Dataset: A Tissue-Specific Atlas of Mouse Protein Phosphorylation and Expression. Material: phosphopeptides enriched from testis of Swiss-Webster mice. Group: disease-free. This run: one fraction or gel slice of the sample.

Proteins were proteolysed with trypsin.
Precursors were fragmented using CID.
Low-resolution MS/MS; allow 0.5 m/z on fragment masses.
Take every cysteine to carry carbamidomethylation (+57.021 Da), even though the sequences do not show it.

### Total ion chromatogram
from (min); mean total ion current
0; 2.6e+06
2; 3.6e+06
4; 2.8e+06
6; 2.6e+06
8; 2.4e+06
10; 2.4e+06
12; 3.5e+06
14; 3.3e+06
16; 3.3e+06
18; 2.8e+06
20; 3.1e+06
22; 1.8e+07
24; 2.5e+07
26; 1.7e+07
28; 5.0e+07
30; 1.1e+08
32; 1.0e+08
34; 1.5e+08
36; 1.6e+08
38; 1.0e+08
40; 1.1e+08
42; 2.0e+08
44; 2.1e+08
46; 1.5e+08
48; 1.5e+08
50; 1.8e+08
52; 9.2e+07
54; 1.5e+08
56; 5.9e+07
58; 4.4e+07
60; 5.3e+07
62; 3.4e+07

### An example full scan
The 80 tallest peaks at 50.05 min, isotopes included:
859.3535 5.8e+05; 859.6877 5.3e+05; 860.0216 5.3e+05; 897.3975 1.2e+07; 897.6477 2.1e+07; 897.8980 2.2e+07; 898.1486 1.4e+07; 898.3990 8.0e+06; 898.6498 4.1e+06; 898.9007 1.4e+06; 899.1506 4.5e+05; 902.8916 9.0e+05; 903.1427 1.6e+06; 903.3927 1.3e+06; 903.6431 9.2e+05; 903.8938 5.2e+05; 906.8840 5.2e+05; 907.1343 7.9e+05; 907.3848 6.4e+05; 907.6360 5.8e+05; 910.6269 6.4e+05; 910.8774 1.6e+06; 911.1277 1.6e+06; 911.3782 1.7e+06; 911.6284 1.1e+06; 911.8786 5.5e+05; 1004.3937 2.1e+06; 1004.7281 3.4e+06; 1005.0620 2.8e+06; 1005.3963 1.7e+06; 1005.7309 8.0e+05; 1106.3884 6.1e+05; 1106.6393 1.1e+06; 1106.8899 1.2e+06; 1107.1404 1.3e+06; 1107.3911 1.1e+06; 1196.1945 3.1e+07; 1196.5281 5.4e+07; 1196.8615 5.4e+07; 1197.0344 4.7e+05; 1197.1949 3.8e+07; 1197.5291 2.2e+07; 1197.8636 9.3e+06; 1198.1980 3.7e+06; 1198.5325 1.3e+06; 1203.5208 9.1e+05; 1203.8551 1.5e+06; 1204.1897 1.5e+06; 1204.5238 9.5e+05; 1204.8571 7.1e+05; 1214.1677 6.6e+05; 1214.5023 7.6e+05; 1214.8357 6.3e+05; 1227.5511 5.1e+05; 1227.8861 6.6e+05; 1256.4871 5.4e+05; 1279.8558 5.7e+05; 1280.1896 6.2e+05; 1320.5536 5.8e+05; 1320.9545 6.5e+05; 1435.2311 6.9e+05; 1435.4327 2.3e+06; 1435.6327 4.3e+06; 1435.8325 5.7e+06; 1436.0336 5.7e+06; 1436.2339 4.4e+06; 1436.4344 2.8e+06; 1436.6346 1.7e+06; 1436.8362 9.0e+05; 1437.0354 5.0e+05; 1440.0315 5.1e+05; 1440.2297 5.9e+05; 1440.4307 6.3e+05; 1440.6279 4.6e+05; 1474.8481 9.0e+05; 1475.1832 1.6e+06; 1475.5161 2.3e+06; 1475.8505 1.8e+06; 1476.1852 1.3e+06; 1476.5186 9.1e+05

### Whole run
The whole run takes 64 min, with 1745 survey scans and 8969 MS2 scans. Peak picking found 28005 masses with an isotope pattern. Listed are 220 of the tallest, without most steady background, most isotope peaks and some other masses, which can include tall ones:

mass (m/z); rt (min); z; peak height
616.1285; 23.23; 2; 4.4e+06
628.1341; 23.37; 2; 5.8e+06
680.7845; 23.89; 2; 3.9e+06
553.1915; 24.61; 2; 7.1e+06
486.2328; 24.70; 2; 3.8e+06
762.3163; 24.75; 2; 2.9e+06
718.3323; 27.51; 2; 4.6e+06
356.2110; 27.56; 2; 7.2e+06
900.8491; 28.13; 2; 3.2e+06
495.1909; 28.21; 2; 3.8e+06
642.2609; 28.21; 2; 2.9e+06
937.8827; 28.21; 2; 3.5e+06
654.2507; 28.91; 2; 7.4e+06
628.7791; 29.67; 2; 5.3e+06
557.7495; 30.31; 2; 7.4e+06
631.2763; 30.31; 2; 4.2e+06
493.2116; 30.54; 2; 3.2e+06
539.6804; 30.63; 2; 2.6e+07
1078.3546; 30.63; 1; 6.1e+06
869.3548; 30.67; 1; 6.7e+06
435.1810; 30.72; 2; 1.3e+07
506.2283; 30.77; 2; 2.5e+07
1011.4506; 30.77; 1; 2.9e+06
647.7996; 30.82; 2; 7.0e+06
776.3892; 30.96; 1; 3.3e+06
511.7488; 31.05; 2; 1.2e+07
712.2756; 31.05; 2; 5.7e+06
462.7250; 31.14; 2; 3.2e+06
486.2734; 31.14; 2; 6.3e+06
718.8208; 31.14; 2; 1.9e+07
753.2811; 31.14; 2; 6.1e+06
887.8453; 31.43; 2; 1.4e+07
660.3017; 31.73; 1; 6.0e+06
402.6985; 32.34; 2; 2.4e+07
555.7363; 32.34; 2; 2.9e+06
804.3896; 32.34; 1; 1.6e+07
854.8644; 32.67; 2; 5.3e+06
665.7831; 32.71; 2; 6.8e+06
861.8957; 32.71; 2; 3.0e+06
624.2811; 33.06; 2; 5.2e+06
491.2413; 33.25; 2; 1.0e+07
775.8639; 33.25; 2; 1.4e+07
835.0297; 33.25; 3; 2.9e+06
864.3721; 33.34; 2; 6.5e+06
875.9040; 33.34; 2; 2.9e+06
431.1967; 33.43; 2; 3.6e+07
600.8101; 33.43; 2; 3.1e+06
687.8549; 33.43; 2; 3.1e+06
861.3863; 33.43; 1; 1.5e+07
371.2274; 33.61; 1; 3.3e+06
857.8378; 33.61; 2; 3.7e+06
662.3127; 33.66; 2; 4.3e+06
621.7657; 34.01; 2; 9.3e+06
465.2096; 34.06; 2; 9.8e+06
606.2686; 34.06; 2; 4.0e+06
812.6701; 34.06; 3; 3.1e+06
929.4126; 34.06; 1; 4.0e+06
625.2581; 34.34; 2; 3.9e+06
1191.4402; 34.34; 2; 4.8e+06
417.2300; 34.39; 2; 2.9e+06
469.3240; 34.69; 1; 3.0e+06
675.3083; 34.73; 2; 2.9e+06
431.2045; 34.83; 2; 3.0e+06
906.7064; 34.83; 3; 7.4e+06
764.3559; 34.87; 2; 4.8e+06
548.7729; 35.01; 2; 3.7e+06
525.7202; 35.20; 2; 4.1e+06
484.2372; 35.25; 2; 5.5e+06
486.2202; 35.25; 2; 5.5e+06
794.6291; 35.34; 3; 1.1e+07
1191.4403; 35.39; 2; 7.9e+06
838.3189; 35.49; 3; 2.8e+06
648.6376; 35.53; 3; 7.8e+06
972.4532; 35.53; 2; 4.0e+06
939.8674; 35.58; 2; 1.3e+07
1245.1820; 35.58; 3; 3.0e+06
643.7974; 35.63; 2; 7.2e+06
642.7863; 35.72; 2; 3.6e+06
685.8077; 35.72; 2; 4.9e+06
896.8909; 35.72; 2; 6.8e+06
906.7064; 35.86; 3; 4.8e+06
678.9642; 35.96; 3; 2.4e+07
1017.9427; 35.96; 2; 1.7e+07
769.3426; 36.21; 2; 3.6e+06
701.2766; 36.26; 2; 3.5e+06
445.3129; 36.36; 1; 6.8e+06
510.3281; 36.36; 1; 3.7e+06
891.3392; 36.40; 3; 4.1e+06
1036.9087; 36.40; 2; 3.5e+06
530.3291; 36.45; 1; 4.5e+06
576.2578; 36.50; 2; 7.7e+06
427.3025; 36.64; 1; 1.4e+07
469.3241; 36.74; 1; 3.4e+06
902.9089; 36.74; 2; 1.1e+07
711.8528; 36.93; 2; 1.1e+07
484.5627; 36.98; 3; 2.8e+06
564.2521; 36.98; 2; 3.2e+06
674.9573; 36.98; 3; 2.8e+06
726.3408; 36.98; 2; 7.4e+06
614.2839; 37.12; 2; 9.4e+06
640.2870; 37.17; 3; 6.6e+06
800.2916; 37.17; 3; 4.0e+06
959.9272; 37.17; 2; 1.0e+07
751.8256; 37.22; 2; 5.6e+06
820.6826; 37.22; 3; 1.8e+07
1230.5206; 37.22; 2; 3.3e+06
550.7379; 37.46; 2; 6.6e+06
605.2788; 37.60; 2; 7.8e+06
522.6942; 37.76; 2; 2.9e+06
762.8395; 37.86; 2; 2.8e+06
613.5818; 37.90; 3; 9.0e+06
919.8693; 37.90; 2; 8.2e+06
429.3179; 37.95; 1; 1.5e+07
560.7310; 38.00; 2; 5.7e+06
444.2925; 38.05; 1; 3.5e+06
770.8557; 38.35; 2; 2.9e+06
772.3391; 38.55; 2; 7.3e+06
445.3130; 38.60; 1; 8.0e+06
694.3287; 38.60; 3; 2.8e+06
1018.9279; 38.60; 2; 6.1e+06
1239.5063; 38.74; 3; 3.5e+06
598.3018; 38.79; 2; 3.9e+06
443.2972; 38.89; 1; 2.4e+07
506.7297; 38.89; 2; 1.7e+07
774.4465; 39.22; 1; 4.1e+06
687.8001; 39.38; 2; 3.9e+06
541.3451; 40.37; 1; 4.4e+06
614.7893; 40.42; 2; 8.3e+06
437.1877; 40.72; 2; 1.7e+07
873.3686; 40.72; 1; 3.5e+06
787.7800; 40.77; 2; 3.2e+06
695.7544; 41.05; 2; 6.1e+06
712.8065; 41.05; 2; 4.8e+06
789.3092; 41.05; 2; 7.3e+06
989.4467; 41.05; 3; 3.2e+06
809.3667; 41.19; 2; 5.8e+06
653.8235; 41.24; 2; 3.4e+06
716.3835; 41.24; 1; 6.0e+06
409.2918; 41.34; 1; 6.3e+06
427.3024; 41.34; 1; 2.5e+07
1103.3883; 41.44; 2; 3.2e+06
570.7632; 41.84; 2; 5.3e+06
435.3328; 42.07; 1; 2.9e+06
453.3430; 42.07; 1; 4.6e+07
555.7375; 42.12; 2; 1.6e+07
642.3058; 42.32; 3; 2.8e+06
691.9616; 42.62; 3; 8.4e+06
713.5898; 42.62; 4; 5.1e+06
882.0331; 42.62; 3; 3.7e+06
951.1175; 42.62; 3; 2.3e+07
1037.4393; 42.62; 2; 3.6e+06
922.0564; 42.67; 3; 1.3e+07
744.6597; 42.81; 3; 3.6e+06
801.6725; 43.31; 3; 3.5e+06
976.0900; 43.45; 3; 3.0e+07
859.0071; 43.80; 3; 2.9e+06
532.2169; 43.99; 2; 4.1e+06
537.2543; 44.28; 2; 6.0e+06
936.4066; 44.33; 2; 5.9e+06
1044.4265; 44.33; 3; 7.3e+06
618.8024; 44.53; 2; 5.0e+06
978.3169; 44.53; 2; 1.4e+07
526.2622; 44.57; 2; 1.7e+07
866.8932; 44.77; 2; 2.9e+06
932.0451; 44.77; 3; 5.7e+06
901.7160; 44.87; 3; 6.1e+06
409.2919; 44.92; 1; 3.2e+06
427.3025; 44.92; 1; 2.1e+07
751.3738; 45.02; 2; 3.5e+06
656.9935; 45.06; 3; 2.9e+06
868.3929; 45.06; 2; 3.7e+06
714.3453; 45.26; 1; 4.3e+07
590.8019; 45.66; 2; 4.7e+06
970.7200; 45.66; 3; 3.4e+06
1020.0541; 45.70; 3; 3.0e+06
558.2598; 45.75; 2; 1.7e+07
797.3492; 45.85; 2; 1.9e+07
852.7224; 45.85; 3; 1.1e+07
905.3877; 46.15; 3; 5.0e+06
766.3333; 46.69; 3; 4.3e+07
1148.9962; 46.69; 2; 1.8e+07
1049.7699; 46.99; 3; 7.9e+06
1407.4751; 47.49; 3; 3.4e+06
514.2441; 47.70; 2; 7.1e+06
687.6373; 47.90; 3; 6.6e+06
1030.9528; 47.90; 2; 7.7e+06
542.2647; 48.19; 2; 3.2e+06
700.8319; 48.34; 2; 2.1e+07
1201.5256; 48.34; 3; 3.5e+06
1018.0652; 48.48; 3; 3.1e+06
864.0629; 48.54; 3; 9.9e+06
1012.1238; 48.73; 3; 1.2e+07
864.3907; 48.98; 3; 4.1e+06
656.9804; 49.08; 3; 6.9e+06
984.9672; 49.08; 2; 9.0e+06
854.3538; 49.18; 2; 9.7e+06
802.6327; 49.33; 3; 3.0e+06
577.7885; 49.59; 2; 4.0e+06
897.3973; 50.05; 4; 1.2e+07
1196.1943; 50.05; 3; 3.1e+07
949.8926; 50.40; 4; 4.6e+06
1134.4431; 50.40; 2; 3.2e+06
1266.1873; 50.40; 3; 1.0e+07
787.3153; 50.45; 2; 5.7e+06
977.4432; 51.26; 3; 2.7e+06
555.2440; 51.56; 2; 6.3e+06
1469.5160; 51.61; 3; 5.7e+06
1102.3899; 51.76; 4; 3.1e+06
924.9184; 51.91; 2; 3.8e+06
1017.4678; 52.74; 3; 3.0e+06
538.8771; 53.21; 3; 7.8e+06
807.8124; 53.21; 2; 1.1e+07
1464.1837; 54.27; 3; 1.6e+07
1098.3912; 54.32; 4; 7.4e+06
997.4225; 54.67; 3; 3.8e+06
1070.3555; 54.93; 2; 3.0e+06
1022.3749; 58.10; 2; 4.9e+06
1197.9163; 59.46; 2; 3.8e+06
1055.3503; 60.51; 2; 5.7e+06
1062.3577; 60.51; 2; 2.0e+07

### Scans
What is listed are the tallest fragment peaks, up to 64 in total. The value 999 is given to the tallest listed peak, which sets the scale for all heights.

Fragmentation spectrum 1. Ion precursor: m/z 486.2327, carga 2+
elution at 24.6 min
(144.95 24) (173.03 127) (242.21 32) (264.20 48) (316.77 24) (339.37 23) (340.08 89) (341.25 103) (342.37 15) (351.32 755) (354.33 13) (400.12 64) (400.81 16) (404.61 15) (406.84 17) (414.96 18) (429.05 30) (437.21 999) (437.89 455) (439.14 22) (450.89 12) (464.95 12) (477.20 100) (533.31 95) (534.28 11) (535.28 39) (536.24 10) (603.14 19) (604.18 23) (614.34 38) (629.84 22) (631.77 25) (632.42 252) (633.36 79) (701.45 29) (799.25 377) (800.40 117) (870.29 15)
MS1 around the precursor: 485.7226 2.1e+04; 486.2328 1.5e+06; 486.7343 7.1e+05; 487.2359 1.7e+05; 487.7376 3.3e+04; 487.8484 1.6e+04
Fragment assignments: a2 at 144.95; b2 at 173.03; b3-98 at 242.21; y6^2 at 316.77; b4-98 at 339.37; b3 at 340.08; y3 at 341.25; y7-98^2 at 351.32; y7^2 at 400.12; parent-18^2 at 477.20; b6-98 at 533.31; y5 at 535.28; y5 isotope at 536.24; y6 at 632.42; y6 isotope at 633.36; y7-98 at 701.45; y7 at 799.25; y7 isotope at 800.40
Rank 1: TAS(ph)PPPPPK
Certainty: high
Source protein: Serine/arginine repetitive matrix protein 1 (Srrm1, Q52KI8)

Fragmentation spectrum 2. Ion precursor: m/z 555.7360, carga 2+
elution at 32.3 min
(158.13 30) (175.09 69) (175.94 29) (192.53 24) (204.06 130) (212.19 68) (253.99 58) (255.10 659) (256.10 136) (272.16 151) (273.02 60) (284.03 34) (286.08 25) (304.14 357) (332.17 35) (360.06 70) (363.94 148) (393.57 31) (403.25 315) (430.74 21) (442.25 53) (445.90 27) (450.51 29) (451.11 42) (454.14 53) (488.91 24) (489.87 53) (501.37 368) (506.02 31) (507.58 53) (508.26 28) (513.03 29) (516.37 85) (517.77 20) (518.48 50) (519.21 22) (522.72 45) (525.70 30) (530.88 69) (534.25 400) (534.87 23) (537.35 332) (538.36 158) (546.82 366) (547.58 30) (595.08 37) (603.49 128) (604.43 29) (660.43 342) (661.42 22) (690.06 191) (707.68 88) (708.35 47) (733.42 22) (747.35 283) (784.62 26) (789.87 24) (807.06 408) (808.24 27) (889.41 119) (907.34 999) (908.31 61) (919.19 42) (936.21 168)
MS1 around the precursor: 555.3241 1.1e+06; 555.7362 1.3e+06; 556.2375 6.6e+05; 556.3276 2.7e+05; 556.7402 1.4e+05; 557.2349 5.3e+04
Fragment assignments: y1-17 at 158.13; y1 at 175.09; b1 at 204.06; y2-18 at 286.08; y2 at 304.14; b2 at 363.94; y3 at 403.25; b3 at 451.11; b4 at 508.26; y4 at 516.37; parent-18^2 at 546.82; b5 at 595.08; y5 at 603.49; y5 isotope at 604.43; y6 at 660.43; y6 isotope at 661.42; b6-18 at 690.06; b6 at 708.35; y7 at 747.35; b7 at 807.06; b7 isotope at 808.24; y8-18 at 889.41; y8 at 907.34; b8 at 936.21
Rank 1: (carb)-CCSGSLVER
Certainty: fairly high
Source protein: Albumin (Alb, P07724)

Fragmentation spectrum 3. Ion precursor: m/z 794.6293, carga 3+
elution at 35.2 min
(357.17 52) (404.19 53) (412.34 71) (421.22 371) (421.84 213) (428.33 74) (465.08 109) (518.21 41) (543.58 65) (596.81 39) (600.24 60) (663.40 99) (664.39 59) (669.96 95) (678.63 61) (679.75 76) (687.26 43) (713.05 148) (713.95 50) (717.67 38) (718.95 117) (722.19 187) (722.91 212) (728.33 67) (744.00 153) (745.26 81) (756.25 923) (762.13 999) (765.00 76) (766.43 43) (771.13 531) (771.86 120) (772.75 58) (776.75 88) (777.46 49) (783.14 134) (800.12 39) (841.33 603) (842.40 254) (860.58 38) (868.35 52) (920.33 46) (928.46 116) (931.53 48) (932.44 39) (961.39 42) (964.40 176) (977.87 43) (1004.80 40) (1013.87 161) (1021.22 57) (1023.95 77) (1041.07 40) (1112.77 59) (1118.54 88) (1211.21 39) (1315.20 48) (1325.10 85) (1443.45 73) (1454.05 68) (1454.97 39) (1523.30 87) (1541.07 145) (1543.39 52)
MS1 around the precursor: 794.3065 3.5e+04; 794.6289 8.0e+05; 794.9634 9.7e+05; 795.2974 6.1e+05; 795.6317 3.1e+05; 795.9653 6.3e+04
Fragment assignments: y3 at 357.17; y9^2 at 421.22; y6 at 600.24; b11^2 at 663.40; b12-98^2 at 678.63; y14^2 at 679.75; b12-17^2 or b12-18^2 at 718.95; b13-98^2 at 722.19; y8 or y15^2 at 744.00; parent-98^3 at 762.13; b6 at 765.00; b13^2 at 771.13; y9 at 841.33; y9 isotope at 842.40; b17^2 at 920.33; y10 or b18-98^2 at 928.46; y18^2 at 931.53; b19-98^2 at 964.40; b18^2 at 977.87; b8 at 1023.95; b9-98 at 1041.07; b21^2 at 1118.54; b11 at 1325.10; b12 at 1454.05; b12 isotope at 1454.97; b13-18 at 1523.30; b13 at 1541.07
Rank 1: S(ph)GS(ph)EDEMKDADESPGSGDAPLK
Certainty: high
Source protein: Calmegin (Clgn, P52194)

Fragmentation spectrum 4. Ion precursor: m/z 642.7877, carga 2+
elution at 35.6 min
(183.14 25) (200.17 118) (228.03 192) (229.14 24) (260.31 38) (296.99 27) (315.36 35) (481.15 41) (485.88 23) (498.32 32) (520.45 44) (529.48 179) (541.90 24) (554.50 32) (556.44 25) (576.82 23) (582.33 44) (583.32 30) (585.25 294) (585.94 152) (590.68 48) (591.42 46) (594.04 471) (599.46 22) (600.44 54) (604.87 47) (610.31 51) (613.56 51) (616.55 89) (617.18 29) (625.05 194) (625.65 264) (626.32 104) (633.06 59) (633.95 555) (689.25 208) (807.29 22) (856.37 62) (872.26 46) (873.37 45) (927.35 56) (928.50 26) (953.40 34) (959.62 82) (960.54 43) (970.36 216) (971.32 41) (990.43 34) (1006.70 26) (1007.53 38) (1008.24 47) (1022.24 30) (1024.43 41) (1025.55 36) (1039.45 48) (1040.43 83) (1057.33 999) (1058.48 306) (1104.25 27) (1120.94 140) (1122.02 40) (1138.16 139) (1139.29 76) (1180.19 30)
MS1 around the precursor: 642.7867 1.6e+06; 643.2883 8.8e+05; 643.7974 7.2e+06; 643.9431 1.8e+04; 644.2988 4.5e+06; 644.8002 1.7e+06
Fragment assignments: a2 at 200.17; b2 at 228.03; b3-18 at 296.99; y9^2 at 529.48; y10^2 at 585.94; parent-98^2 at 594.04; parent-18^2 at 633.95; y6 at 689.25; b7 at 807.29; y7 at 856.37; y8-98 at 872.26; b9-98 at 927.35; b9-98 isotope at 928.50; y8 at 970.36; y8 isotope at 971.32; b9-17 at 1008.24; b10-98 at 1040.43; y9 at 1057.33; y9 isotope at 1058.48
Rank 1: NLSNS(ph)PNSMIK
Certainty: high
Source protein: Activating transcription factor 7-interacting protein 2 (Atf7ip2, Q3UL97)

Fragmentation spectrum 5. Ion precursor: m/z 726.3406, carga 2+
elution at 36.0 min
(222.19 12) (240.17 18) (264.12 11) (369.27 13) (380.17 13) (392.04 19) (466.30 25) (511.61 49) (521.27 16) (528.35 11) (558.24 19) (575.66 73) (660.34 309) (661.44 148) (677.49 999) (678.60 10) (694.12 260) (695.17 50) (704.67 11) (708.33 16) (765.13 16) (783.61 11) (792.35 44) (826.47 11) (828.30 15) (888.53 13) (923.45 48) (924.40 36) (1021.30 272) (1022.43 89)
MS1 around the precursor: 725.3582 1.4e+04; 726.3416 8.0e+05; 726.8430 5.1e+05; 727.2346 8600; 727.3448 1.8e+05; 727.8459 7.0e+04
Fragment assignments: y4 at 466.30; y9^2 at 511.61; y10^2 at 575.66; y6 at 660.34; y6 isotope at 661.44; parent-98^2 at 677.49; b6 at 792.35; y8-98 at 826.47; y9-98 at 923.45; y9 at 1021.30; y9 isotope at 1022.43
Rank 1: (ac)-MEKPPS(ph)PPPPPR
Certainty: high
Source protein: Thioredoxin reductase 3 (Txnrd3, Q99MD6)

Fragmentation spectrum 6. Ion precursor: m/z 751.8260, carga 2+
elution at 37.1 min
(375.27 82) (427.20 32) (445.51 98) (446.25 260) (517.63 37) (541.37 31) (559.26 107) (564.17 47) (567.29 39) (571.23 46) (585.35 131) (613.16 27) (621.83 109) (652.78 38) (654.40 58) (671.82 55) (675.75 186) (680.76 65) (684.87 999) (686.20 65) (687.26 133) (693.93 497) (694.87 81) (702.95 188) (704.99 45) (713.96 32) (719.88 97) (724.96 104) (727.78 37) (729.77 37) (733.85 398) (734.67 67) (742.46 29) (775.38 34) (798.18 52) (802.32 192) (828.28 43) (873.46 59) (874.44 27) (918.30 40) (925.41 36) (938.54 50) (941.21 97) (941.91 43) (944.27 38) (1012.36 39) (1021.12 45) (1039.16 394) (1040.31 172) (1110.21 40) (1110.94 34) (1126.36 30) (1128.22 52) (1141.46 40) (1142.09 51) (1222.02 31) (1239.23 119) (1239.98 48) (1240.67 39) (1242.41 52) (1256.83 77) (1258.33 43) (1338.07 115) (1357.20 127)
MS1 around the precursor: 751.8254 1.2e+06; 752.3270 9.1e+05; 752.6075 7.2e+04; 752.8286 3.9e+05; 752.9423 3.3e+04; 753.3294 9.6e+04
Fragment assignments: y3 at 375.27; y4 at 446.25; y5-18 at 541.37; y5 at 559.26; y10^2 at 571.23; y11^2 at 621.83; y6 at 687.26; parent-98^2 at 702.95; b7-18 at 798.18; y7 at 802.32; y8 at 873.46; y8 isotope at 874.44; b8 at 944.27; b9-18 at 1039.16; b10-18 at 1110.21; b10 at 1128.22; y10 at 1141.46; b11-18 at 1239.23; y11 at 1242.41; b12-98 at 1258.33
Rank 1: EMTTS(ph)ADQIAEVK
Certainty: medium
Other candidates: EMTT(ph)SADQIAEVK, very low
Localization is not certain.
Source protein: Protein phosphatase Slingshot homolog 2 (Ssh2, Q5SW75)

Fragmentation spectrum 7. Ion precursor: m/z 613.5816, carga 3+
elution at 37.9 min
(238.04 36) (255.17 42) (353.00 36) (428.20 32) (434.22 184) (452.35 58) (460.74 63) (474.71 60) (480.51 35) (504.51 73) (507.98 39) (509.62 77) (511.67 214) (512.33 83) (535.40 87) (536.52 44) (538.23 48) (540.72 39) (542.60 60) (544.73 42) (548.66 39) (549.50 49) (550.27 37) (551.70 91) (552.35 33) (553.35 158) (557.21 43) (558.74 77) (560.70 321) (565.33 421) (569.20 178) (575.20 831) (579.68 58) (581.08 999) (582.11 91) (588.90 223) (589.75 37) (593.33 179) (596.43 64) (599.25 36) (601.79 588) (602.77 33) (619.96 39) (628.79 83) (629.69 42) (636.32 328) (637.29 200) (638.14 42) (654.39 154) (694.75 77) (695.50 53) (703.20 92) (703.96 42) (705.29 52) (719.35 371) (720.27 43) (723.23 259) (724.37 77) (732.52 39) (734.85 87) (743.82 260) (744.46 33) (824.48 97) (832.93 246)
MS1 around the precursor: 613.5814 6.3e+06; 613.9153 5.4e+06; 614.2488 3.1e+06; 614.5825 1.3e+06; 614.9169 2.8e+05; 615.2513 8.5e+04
Fragment assignments: y3 at 434.22; y9-98^2 at 511.67; y9-18^2 at 551.70; b10-98^2 at 553.35; b9^2 at 558.74; y9^2 at 560.70; y4 at 565.33; parent-98^3 at 581.08; b10-18^2 at 593.33; b11-18^2 at 628.79; y5 at 636.32; b12-98^2 at 654.39; b12^2 at 703.20; b6 at 719.35; b6 isotope at 720.27; y6 at 723.23; y6 isotope at 724.37; y12^2 at 743.82; y7 at 824.48; b14^2 at 832.93
Rank 1: GQS(ph)PRIS(ph)ETSAMCVR
Certainty: fairly high
Source protein: Synaptonemal complex protein 2 (Sycp2, Q9CUU3)

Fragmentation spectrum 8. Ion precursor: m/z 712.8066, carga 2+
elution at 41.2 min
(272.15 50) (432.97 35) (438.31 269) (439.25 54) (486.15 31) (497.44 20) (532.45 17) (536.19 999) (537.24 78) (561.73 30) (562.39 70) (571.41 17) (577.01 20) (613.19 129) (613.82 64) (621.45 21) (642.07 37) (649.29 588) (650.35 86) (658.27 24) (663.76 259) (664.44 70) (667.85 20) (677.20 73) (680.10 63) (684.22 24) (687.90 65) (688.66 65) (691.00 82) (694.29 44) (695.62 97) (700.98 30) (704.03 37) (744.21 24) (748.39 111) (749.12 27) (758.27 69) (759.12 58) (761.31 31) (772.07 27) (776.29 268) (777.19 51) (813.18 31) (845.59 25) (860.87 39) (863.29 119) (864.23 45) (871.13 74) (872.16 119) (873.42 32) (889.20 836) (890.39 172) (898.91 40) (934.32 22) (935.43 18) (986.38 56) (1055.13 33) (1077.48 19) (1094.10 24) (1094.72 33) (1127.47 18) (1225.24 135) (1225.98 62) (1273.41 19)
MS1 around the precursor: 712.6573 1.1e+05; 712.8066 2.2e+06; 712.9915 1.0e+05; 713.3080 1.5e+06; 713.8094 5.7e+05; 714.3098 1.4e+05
Fragment assignments: y2 at 272.15; y4-98 at 438.31; y4 at 536.19; y4 isotope at 537.24; y10^2 at 613.19; y5 at 649.29; parent-98^2 at 663.76; b6 at 677.20; y6 at 748.39; b7-18 at 758.27; b7 at 776.29; b7 isotope at 777.19; y7 at 863.29; y7 isotope at 864.23; b8 at 889.20; b8 isotope at 890.39; y8 at 934.32; b9 at 986.38; y10-98 at 1127.47
Rank 1: AQMCADVLPS(ph)PR
Certainty: high
Source protein: DNA topoisomerase 2-alpha (Top2a, Q01320)

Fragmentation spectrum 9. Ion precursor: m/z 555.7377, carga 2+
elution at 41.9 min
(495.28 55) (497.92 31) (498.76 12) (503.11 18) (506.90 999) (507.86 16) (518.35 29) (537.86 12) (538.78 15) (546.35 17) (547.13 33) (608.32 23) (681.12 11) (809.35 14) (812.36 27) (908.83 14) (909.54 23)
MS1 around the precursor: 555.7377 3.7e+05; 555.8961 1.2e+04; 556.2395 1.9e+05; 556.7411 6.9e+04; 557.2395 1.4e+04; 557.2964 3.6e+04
Fragment assignments: y4 at 495.28; parent-98^2 at 506.90; b5-98 at 518.35; y5 at 608.32; b7-98 at 809.35; y7 at 812.36
Rank 1: MS(ph)GFIYQGK
Certainty: high
Source protein: Rho guanine nucleotide exchange factor 7 (Arhgef7, Q9ES28)

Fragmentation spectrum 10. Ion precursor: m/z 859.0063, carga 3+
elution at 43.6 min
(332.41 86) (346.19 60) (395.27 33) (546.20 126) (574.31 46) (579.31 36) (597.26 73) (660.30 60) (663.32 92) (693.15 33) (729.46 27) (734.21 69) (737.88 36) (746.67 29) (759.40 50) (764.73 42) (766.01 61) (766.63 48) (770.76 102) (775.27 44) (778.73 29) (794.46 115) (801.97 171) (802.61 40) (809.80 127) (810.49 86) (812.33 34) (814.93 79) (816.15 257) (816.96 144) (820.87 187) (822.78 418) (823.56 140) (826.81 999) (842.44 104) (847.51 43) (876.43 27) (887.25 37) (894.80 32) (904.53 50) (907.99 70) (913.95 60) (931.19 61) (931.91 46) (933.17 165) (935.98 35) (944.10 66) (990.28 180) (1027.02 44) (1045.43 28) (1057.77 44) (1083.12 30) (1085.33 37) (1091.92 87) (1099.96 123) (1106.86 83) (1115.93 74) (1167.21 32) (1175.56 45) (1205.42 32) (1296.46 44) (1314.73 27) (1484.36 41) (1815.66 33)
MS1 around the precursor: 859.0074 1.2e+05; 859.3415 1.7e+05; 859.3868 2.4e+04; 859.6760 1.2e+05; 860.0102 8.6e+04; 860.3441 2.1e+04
Fragment assignments: y7^2 at 332.41; y4 at 346.19; y9-98^2 at 395.27; y11^2 at 546.20; b6-18 at 579.31; b6 at 597.26; y14^2 at 660.30; y7 at 663.32; y17^2 at 766.01; y18^2 at 794.46; y8-18 at 812.33; b18^2 at 816.15; y19^2 at 822.78; parent-98^3 at 826.81; y9 at 887.25; y20^2 at 904.53; b21-98^2 at 907.99; b9 at 931.19; y21^2 at 933.17; y22^2 at 990.28; b11 at 1045.43; b12-17 at 1085.33; y24^2 at 1099.96; b24-18^2 or b24-17^2 at 1106.86; y12 at 1205.42
Rank 1: GFGDGYNGYGGGPGGGNFGGS(ph)PGYGGGR
Certainty: high
Source protein: Heterogeneous nuclear ribonucleoproteins A2/B1 (Hnrnpa2b1, O88569)

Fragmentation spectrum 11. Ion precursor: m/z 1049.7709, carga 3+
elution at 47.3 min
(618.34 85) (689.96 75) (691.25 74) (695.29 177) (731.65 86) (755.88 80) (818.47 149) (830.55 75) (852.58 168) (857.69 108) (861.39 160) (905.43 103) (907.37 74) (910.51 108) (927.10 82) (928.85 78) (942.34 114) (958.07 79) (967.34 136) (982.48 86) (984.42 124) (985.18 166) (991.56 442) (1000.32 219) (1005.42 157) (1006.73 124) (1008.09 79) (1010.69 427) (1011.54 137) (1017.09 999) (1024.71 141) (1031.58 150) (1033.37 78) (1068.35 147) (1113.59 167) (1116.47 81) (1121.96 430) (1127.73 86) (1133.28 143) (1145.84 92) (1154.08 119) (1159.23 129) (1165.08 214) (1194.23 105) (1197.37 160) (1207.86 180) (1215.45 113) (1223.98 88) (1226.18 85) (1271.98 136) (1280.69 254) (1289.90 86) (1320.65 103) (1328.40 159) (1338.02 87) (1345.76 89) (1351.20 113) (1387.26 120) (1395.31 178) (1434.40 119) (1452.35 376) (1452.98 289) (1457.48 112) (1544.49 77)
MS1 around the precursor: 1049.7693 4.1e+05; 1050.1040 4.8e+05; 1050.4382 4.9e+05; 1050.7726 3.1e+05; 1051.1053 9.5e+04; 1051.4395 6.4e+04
Fragment assignments: y5 at 618.34; y7 at 818.47; b15-98^2 at 861.39; y8 at 905.43; b15^2 at 910.51; b16-98^2 at 927.10; y16-98^2 at 928.85; b17-98^2 at 991.56; parent-98^3 at 1017.09; y9 at 1068.35; b19-98^2 at 1116.47; b18^2 at 1121.96; y19^2 at 1145.84; b10 at 1194.23; y10 at 1197.37; y20^2 at 1223.98; b22-98^2 at 1280.69; y11 at 1328.40; y22^2 or b23-98^2 at 1338.02; b23^2 at 1387.26; b24^2 or b25-98^2 at 1452.35; y12 at 1457.48; y13 at 1544.49
Rank 1: LEETEVRS(ph)VAS(ph)NQSEMEYSSLQDMPK
Certainty: low
Other candidates: LEETEVRS(ph)VASNQS(ph)EMEYSSLQDMPK, very low; LEETEVRSVAS(ph)NQS(ph)EMEYSSLQDMPK, very low; LEET(ph)EVRSVAS(ph)NQSEMEYSSLQDMPK, very low
Localization is not certain.
Source protein: Cell cycle and apoptosis regulator protein 2 (Ccar2, Q8VDP4)

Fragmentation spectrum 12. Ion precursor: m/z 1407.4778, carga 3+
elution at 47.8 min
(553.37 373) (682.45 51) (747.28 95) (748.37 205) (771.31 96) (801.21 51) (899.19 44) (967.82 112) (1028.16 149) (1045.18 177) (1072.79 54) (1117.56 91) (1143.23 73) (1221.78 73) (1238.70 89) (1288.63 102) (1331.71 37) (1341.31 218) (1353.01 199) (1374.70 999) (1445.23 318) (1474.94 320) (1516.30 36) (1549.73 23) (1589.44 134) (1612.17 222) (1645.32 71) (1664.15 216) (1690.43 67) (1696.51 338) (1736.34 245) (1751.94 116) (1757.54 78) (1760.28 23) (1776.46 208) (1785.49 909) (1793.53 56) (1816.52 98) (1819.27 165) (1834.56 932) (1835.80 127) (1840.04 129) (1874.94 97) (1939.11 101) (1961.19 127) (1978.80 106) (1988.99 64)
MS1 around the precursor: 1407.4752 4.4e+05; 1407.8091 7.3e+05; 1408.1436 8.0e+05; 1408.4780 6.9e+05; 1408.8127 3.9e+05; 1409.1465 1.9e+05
Fragment assignments: y5 at 553.37; y6 at 682.45; b7-98 at 801.21; b7 at 899.19; y16^2 at 967.82; b8 at 1028.16; b9-98 at 1045.18; b9 at 1143.23; y21^2 at 1288.63; y11 at 1331.71; y22^2 at 1353.01; parent-98^3 at 1374.70; b23^2 at 1445.23; y24^2 at 1474.94; b12 at 1516.30; b13 at 1645.32; b27^2 at 1696.51; b14 at 1760.28; b29-98^2 at 1785.49; b29^2 at 1834.56; b32-98^2 at 1939.11; b33-98^2 at 1988.99
Rank 1: KEDS(ph)DEDEDEEDEDDS(ph)DEDEDDEEEDEFEPPIVK
Certainty: fairly high
Source protein: Nucleolin (Ncl, P09405)

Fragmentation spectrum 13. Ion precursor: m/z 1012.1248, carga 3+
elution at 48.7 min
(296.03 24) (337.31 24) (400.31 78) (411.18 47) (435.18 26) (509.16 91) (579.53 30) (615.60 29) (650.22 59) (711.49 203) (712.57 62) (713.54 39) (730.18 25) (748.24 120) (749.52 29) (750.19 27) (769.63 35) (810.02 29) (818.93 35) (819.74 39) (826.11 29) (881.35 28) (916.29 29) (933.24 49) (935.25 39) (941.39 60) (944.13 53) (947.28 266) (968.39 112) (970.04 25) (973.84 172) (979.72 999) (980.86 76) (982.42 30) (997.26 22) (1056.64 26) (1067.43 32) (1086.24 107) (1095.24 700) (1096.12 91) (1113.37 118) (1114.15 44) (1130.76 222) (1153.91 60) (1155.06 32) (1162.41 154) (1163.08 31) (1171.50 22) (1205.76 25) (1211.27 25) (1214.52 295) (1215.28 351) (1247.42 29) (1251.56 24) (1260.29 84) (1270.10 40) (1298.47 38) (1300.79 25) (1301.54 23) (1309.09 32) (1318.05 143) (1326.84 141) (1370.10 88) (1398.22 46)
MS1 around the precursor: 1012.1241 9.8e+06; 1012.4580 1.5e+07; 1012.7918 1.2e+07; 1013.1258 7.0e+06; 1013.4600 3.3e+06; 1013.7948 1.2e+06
Fragment assignments: b2 at 296.03; y3 at 400.31; b5-98 at 509.16; y6 at 711.49; y6 isotope at 712.57; b8-98 at 748.24; b14^2 at 749.52; y14^2 at 769.63; y15^2 at 818.93; b18-18^2 or b18-17^2 at 973.84; parent-98^3 at 979.72; b18^2 at 982.42; y18^2 at 997.26; y20-18^2 at 1086.24; y20^2 at 1095.24; b22-98^2 at 1113.37; y21^2 at 1130.76; b22^2 or b23-98^2 at 1162.41; b11 at 1171.50; b23^2 at 1211.27; y23^2 at 1214.52; y25^2 at 1326.84; y26^2 at 1370.10
Rank 1: S(ph)QSGS(ph)PAAPVEQVVIHTDTSGDPTLPQR
Certainty: medium
Other candidates: SQS(ph)GS(ph)PAAPVEQVVIHTDTSGDPTLPQR, very low; S(ph)QS(ph)GSPAAPVEQVVIHTDTSGDPTLPQR, very low
Localization is not certain.
Source protein: Mediator of DNA damage checkpoint protein 1 (Mdc1, Q5PSV9)

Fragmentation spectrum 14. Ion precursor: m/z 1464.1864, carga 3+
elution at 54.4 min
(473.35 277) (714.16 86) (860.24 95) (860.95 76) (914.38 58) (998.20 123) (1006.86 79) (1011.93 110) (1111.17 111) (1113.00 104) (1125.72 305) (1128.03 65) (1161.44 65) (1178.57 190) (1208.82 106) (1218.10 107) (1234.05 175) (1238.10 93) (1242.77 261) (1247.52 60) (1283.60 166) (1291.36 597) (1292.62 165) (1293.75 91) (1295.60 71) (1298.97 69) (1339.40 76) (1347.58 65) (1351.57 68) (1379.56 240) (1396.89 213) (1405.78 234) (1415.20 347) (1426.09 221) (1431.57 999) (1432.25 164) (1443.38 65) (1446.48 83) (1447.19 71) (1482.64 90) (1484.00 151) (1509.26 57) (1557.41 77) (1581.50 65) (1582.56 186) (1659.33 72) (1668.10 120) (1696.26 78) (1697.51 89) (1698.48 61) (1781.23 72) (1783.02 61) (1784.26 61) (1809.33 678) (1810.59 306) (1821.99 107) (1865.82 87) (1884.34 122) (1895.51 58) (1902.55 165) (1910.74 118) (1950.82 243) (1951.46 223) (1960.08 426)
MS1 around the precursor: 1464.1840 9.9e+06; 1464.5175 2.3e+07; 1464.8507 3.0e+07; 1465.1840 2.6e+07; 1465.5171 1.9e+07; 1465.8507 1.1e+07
Fragment assignments: y4 at 473.35; b7-18 at 860.24; b20^2 at 1125.72; y20^2 at 1178.57; y21-18^2 at 1234.05; b23-18^2 at 1238.10; y21^2 or y22-98^2 at 1242.77; y22^2 at 1291.36; b24-18^2 at 1295.60; y23-98^2 at 1298.97; y24^2 at 1405.78; y37^3 or b37^3 at 1415.20; parent-98^3 at 1431.57; y25-17^2 or y25-18^2 at 1446.48; b13 at 1482.64; b14 at 1581.50; b30-98^2 at 1659.33; b32-98^2 at 1781.23; b34-98^2 at 1910.74; b34-18^2 at 1950.82; b34^2 at 1960.08
Rank 1: FSEMMDHMGGDEDVDLPEVDGADDDS(ph)QDS(ph)DDEKMPDLE
Certainty: fairly high
Source protein: Prostaglandin E synthase 3 (Ptges3, Q9R0Q7)

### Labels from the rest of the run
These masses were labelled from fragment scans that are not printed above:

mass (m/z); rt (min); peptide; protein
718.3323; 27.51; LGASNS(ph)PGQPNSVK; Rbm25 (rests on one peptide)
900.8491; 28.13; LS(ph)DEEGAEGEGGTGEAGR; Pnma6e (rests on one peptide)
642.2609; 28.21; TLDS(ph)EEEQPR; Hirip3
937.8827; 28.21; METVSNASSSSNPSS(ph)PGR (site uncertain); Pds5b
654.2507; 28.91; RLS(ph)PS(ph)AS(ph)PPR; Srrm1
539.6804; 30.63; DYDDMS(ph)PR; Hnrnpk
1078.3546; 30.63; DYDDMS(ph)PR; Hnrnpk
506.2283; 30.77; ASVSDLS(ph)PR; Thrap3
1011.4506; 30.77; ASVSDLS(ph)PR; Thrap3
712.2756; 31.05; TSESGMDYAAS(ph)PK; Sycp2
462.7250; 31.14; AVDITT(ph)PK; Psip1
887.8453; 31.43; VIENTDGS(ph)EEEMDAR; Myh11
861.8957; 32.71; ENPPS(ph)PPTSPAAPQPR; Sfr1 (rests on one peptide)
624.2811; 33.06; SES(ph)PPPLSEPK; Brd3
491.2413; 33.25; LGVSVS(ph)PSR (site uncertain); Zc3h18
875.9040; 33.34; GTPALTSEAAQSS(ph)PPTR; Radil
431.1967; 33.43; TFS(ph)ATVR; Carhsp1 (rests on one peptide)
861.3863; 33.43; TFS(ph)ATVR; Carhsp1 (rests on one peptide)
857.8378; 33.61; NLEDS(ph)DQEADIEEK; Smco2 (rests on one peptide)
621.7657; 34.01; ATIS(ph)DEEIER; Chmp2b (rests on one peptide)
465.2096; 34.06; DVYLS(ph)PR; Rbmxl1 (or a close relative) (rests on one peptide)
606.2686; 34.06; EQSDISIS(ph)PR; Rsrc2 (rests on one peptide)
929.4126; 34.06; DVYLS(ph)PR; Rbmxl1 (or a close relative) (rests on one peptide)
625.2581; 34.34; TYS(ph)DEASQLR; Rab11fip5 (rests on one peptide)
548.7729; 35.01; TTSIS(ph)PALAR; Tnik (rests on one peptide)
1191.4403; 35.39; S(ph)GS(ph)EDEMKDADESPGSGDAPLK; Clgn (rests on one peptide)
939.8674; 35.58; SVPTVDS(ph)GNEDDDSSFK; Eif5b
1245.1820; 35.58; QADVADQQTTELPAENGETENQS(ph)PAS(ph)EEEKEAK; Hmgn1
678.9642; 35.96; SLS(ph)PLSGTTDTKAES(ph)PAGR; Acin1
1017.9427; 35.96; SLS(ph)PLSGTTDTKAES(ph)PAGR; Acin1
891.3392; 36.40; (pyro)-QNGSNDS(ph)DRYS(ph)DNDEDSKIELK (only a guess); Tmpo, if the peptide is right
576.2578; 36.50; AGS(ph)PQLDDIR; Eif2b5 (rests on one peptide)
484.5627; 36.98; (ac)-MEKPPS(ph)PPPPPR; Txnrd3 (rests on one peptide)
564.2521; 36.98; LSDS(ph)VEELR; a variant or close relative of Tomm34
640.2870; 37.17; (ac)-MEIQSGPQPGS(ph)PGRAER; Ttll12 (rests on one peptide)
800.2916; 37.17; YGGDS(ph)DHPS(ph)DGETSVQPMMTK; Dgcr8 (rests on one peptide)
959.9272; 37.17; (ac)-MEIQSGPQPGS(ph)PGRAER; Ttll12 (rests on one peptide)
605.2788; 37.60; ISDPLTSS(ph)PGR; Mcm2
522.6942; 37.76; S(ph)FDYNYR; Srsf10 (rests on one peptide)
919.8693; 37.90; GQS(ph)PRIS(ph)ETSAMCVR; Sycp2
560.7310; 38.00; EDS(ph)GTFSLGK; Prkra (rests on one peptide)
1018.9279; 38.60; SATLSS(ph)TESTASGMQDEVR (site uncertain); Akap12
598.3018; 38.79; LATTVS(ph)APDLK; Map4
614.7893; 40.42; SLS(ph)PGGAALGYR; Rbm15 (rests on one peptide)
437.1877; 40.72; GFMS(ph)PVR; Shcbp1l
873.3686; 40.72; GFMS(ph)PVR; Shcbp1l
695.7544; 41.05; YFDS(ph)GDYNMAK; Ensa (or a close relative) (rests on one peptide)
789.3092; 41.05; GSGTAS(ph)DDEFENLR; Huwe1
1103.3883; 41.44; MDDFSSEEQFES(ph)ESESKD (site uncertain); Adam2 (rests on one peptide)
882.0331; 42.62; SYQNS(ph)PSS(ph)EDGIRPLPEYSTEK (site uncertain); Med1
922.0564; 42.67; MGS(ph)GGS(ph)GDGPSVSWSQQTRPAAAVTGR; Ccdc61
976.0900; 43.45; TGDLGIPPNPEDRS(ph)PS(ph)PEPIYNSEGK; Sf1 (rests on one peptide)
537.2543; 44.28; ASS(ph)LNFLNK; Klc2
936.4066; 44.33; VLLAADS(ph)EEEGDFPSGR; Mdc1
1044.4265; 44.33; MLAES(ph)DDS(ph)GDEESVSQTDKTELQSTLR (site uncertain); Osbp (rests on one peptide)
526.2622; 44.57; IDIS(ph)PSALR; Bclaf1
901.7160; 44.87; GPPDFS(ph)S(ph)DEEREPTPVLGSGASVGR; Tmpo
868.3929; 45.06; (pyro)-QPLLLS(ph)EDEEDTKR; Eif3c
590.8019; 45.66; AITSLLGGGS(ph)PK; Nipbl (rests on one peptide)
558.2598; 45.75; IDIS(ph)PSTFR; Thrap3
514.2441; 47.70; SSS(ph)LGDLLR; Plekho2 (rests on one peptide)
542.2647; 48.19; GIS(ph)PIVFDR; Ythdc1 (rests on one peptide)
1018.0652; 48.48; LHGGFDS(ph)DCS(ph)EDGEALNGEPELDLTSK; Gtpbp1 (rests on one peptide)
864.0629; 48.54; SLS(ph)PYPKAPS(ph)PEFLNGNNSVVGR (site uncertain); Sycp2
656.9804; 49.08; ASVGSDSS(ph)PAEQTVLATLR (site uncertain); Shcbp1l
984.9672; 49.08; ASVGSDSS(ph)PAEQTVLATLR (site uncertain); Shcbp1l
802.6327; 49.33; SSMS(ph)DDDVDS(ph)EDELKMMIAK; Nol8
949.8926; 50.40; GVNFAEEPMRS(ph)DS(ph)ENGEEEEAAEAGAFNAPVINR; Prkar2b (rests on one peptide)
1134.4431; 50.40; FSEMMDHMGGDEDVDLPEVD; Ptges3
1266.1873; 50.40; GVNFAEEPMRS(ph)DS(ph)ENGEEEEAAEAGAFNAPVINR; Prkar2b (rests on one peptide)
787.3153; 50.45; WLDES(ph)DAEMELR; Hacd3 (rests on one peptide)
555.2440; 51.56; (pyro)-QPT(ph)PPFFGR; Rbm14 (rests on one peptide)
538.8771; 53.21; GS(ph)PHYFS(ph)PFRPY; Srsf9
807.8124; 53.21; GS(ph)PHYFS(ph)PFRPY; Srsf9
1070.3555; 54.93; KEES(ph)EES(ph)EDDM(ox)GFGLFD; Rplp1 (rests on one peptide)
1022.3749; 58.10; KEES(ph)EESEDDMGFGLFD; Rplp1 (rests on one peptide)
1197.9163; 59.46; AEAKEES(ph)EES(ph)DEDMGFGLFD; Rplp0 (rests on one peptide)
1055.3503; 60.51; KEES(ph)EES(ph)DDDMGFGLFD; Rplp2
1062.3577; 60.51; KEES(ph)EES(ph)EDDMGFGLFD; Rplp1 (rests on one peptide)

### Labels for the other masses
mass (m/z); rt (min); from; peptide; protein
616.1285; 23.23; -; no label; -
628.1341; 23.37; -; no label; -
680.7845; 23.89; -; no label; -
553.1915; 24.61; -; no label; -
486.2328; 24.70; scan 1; TAS(ph)PPPPPK; Srrm1
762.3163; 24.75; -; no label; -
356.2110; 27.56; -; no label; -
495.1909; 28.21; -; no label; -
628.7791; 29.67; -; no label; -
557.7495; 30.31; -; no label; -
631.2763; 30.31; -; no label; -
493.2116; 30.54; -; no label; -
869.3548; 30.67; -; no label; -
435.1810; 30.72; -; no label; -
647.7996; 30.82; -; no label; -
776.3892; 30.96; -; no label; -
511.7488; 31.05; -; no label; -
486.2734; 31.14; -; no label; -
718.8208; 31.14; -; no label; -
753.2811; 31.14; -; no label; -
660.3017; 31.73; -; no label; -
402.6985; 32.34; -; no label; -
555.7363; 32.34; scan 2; (carb)-CCSGSLVER; Alb
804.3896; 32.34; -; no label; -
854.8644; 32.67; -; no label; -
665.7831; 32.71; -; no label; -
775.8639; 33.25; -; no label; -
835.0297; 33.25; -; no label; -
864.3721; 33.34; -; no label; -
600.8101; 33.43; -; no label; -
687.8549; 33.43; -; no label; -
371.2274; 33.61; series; likely an ethoxylated polymer, one of a series with steps of C2H4O; -
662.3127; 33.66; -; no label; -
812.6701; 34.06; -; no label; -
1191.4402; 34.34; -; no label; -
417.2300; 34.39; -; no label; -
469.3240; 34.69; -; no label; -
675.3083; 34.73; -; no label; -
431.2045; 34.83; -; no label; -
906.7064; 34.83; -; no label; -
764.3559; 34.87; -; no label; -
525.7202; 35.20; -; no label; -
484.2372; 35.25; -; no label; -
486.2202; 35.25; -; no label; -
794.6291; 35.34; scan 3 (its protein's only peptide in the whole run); S(ph)GS(ph)EDEMKDADESPGSGDAPLK; Clgn (rests on one peptide)
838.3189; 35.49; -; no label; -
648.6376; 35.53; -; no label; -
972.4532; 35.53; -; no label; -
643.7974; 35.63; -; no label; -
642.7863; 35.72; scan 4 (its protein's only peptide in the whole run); NLSNS(ph)PNSMIK; Atf7ip2 (rests on one peptide)
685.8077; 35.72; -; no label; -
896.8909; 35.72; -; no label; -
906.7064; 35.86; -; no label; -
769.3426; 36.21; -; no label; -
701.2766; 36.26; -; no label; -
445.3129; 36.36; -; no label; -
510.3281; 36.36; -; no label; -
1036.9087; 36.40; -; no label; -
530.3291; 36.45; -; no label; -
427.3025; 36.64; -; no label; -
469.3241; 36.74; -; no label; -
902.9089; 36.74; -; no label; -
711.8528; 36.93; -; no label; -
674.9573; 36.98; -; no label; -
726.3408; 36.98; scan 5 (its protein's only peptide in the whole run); (ac)-MEKPPS(ph)PPPPPR; Txnrd3 (rests on one peptide)
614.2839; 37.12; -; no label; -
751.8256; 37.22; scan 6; EMTTS(ph)ADQIAEVK (site uncertain); Ssh2
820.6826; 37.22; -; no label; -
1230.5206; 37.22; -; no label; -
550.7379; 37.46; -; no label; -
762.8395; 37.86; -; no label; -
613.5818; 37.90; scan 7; GQS(ph)PRIS(ph)ETSAMCVR; Sycp2
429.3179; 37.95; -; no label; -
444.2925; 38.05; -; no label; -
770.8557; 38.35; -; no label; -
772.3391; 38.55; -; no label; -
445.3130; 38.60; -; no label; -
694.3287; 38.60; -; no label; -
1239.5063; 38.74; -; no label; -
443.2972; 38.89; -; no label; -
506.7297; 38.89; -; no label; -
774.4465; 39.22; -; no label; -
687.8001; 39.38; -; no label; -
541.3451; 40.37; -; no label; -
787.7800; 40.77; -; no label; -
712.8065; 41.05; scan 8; AQMCADVLPS(ph)PR; Top2a
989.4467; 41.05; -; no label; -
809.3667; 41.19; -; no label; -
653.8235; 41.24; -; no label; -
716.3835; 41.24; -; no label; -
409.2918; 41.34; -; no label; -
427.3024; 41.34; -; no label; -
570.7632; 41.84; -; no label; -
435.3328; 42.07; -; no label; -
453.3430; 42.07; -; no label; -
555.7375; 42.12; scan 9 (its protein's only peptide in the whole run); MS(ph)GFIYQGK; Arhgef7 (rests on one peptide)
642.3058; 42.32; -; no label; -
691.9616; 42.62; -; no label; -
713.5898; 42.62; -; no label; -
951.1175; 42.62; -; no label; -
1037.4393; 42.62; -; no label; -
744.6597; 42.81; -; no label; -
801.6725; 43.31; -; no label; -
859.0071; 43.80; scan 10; GFGDGYNGYGGGPGGGNFGGS(ph)PGYGGGR; Hnrnpa2b1
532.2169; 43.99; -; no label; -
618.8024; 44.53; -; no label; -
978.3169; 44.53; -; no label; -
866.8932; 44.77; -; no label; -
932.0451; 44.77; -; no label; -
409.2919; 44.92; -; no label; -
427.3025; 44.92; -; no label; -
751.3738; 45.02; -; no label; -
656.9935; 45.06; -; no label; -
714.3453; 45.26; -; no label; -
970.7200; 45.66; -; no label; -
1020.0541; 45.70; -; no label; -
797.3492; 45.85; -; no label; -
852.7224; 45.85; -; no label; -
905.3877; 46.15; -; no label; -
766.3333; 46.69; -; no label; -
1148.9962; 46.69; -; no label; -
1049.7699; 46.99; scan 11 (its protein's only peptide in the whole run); LEETEVRS(ph)VAS(ph)NQSEMEYSSLQDMPK (site uncertain); Ccar2 (rests on one peptide)
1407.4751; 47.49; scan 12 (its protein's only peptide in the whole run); KEDS(ph)DEDEDEEDEDDS(ph)DEDEDDEEEDEFEPPIVK; Ncl (rests on one peptide)
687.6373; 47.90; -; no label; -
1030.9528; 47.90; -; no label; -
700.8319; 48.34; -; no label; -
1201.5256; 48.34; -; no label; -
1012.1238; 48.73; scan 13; S(ph)QSGS(ph)PAAPVEQVVIHTDTSGDPTLPQR (site uncertain); Mdc1
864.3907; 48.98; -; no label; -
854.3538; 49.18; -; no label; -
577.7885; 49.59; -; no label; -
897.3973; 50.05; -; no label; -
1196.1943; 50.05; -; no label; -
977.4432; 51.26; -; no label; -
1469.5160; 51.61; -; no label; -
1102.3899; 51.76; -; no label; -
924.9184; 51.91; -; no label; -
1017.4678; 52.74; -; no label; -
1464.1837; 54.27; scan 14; FSEMMDHMGGDEDVDLPEVDGADDDS(ph)QDS(ph)DDEKMPDLE; Ptges3
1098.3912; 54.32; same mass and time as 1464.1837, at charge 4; FSEMMDHMGGDEDVDLPEVDGADDDS(ph)QDS(ph)DDEKMPDLE; Ptges3
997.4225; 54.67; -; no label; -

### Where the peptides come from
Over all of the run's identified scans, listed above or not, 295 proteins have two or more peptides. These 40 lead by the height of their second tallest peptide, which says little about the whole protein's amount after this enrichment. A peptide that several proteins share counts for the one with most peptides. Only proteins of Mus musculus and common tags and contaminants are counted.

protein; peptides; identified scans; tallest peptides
Thyroid hormone receptor-associated protein 3 (Thrap3, Q569Z6); 4; 7; 2.5e+07 1.7e+07 1.9e+06
Synaptonemal complex protein 2 (Sycp2, Q9CUU3); 13; 42; 9.9e+06 9.0e+06 5.7e+06
Testicular spindle-associated protein SHCBP1L (Shcbp1l, Q3TTP0); 4; 6; 1.7e+07 9.0e+06 8.6e+04
Mediator of DNA damage checkpoint protein 1 (Mdc1, Q5PSV9); 4; 11; 1.2e+07 5.9e+06 1.4e+05
Serine/arginine repetitive matrix protein 1 (Srrm1, Q52KI8); 8; 33; 7.4e+06 3.8e+06 2.0e+06
Prostaglandin E synthase 3 (Ptges3, Q9R0Q7); 4; 28; 1.6e+07 3.2e+06 1.4e+06
Hepatoma-derived growth factor (Hdgf, P51859); 3; 6; 2.6e+06 2.3e+06 0
Apoptotic chromatin condensation inducer in the nucleus (Acin1, Q9JIX8); 7; 12; 2.4e+07 2.2e+06 3.6e+05
Albumin (Alb, P07724); 2; 2; 2.9e+06 2.2e+06
Sister chromatid cohesion protein PDS5 homolog B (Pds5b, Q4VA53); 3; 3; 3.5e+06 2.1e+06 6.6e+05
Microtubule-associated protein 4 (Map4, P27546); 7; 13; 3.9e+06 1.8e+06 1.2e+06
Serine/arginine repetitive matrix protein 2 (Srrm2, Q8BTI8); 18; 51; 1.2e+07 1.6e+06 1.4e+06
Mitochondrial import receptor subunit TOM34 (Tomm34, Q9CYG7); 3; 3; 3.2e+06 1.3e+06 0
Centrosomal protein CCDC61 (Ccdc61, Q3UJV1); 4; 7; 1.3e+07 1.2e+06 9.1e+04
Lamina-associated polypeptide 2, isoforms alpha/zeta (Tmpo, Q61033); 4; 10; 6.1e+06 1.1e+06 0
Alpha-adducin (Add1, Q9QYC0); 5; 7; 1.5e+06 1.1e+06 3.9e+05
Mediator of RNA polymerase II transcription subunit 1 (Med1, Q925J9); 3; 6; 3.7e+06 1.1e+06 0
Tyrosine-protein kinase BAZ1B (Baz1b, Q9Z277); 2; 4; 2.6e+06 1.1e+06
Nuclear receptor corepressor 2 (Ncor2, Q9WU42); 2; 4; 2.5e+06 1.1e+06
Bcl2-associated agonist of cell death (Bad, Q61337); 2; 3; 1.1e+06 1.1e+06
Acrosomal protein KIAA1210 (Kiaa1210, E9Q0C6); 8; 11; 2.1e+06 1.0e+06 4.6e+05
Tensin-1 (Tns1, E9Q0S6); 8; 10; 1.2e+06 1.0e+06 5.5e+05
Heterogeneous nuclear ribonucleoproteins A2/B1 (Hnrnpa2b1, O88569); 4; 4; 2.9e+06 1.0e+06 6.9e+05
Bcl-2-associated transcription factor 1 (Bclaf1, Q8K019); 3; 8; 1.7e+07 9.7e+05 7.2e+04
Ras-specific guanine nucleotide-releasing factor RalGPS2 (Ralgps2, Q9ERD6); 3; 4; 2.4e+06 9.7e+05 0
Eukaryotic translation initiation factor 5B (Eif5b, Q05D44); 2; 4; 1.3e+07 9.4e+05
FMR1-interacting protein NUFIP2 (Nufip2, Q5F2E7); 3; 3; 1.8e+06 8.6e+05 0
Ring finger protein 113A2 (Rnf113a2, Q14B01); 2; 3; 9.5e+05 8.4e+05
HIRA-interacting protein 3 (Hirip3, Q8BLH7); 4; 8; 2.9e+06 8.3e+05 4.0e+05
Reticulophagy regulator 3 (Retreg3, Q9CQV4); 3; 5; 9.2e+05 8.3e+05 0
Splicing factor 3B subunit 1 (Sf3b1, Q99NB9); 5; 5; 1.0e+06 8.2e+05 0
Stathmin (Stmn1, P54227); 3; 5; 1.5e+06 7.1e+05 7.0e+05
ATP-dependent RNA helicase A (Dhx9, O70133); 2; 6; 2.2e+06 7.0e+05
F-box/WD repeat-containing protein 9 (Fbxw9, F8VPX2); 3; 5; 1.1e+06 6.7e+05 3.9e+05
Calmodulin-regulated spectrin-associated protein 1 (Camsap1, A2AHC3); 2; 3; 2.7e+06 6.7e+05
Non-histone chromosomal protein HMG-14 (Hmgn1, P18608); 2; 4; 3.0e+06 6.5e+05
Protein phosphatase inhibitor 2 (Ppp1r2, Q9DCL8); 2; 4; 1.1e+06 5.9e+05
Microtubule-associated protein 1B (Map1b, P14873); 5; 6; 2.3e+06 5.6e+05 8.5e+04
Nucleolar protein 56 (Nop56, Q9D6Z1); 3; 4; 7.2e+05 5.6e+05 0
Adrenocortical dysplasia protein (Acd, Q5EE38); 2; 5; 1.7e+06 5.4e+05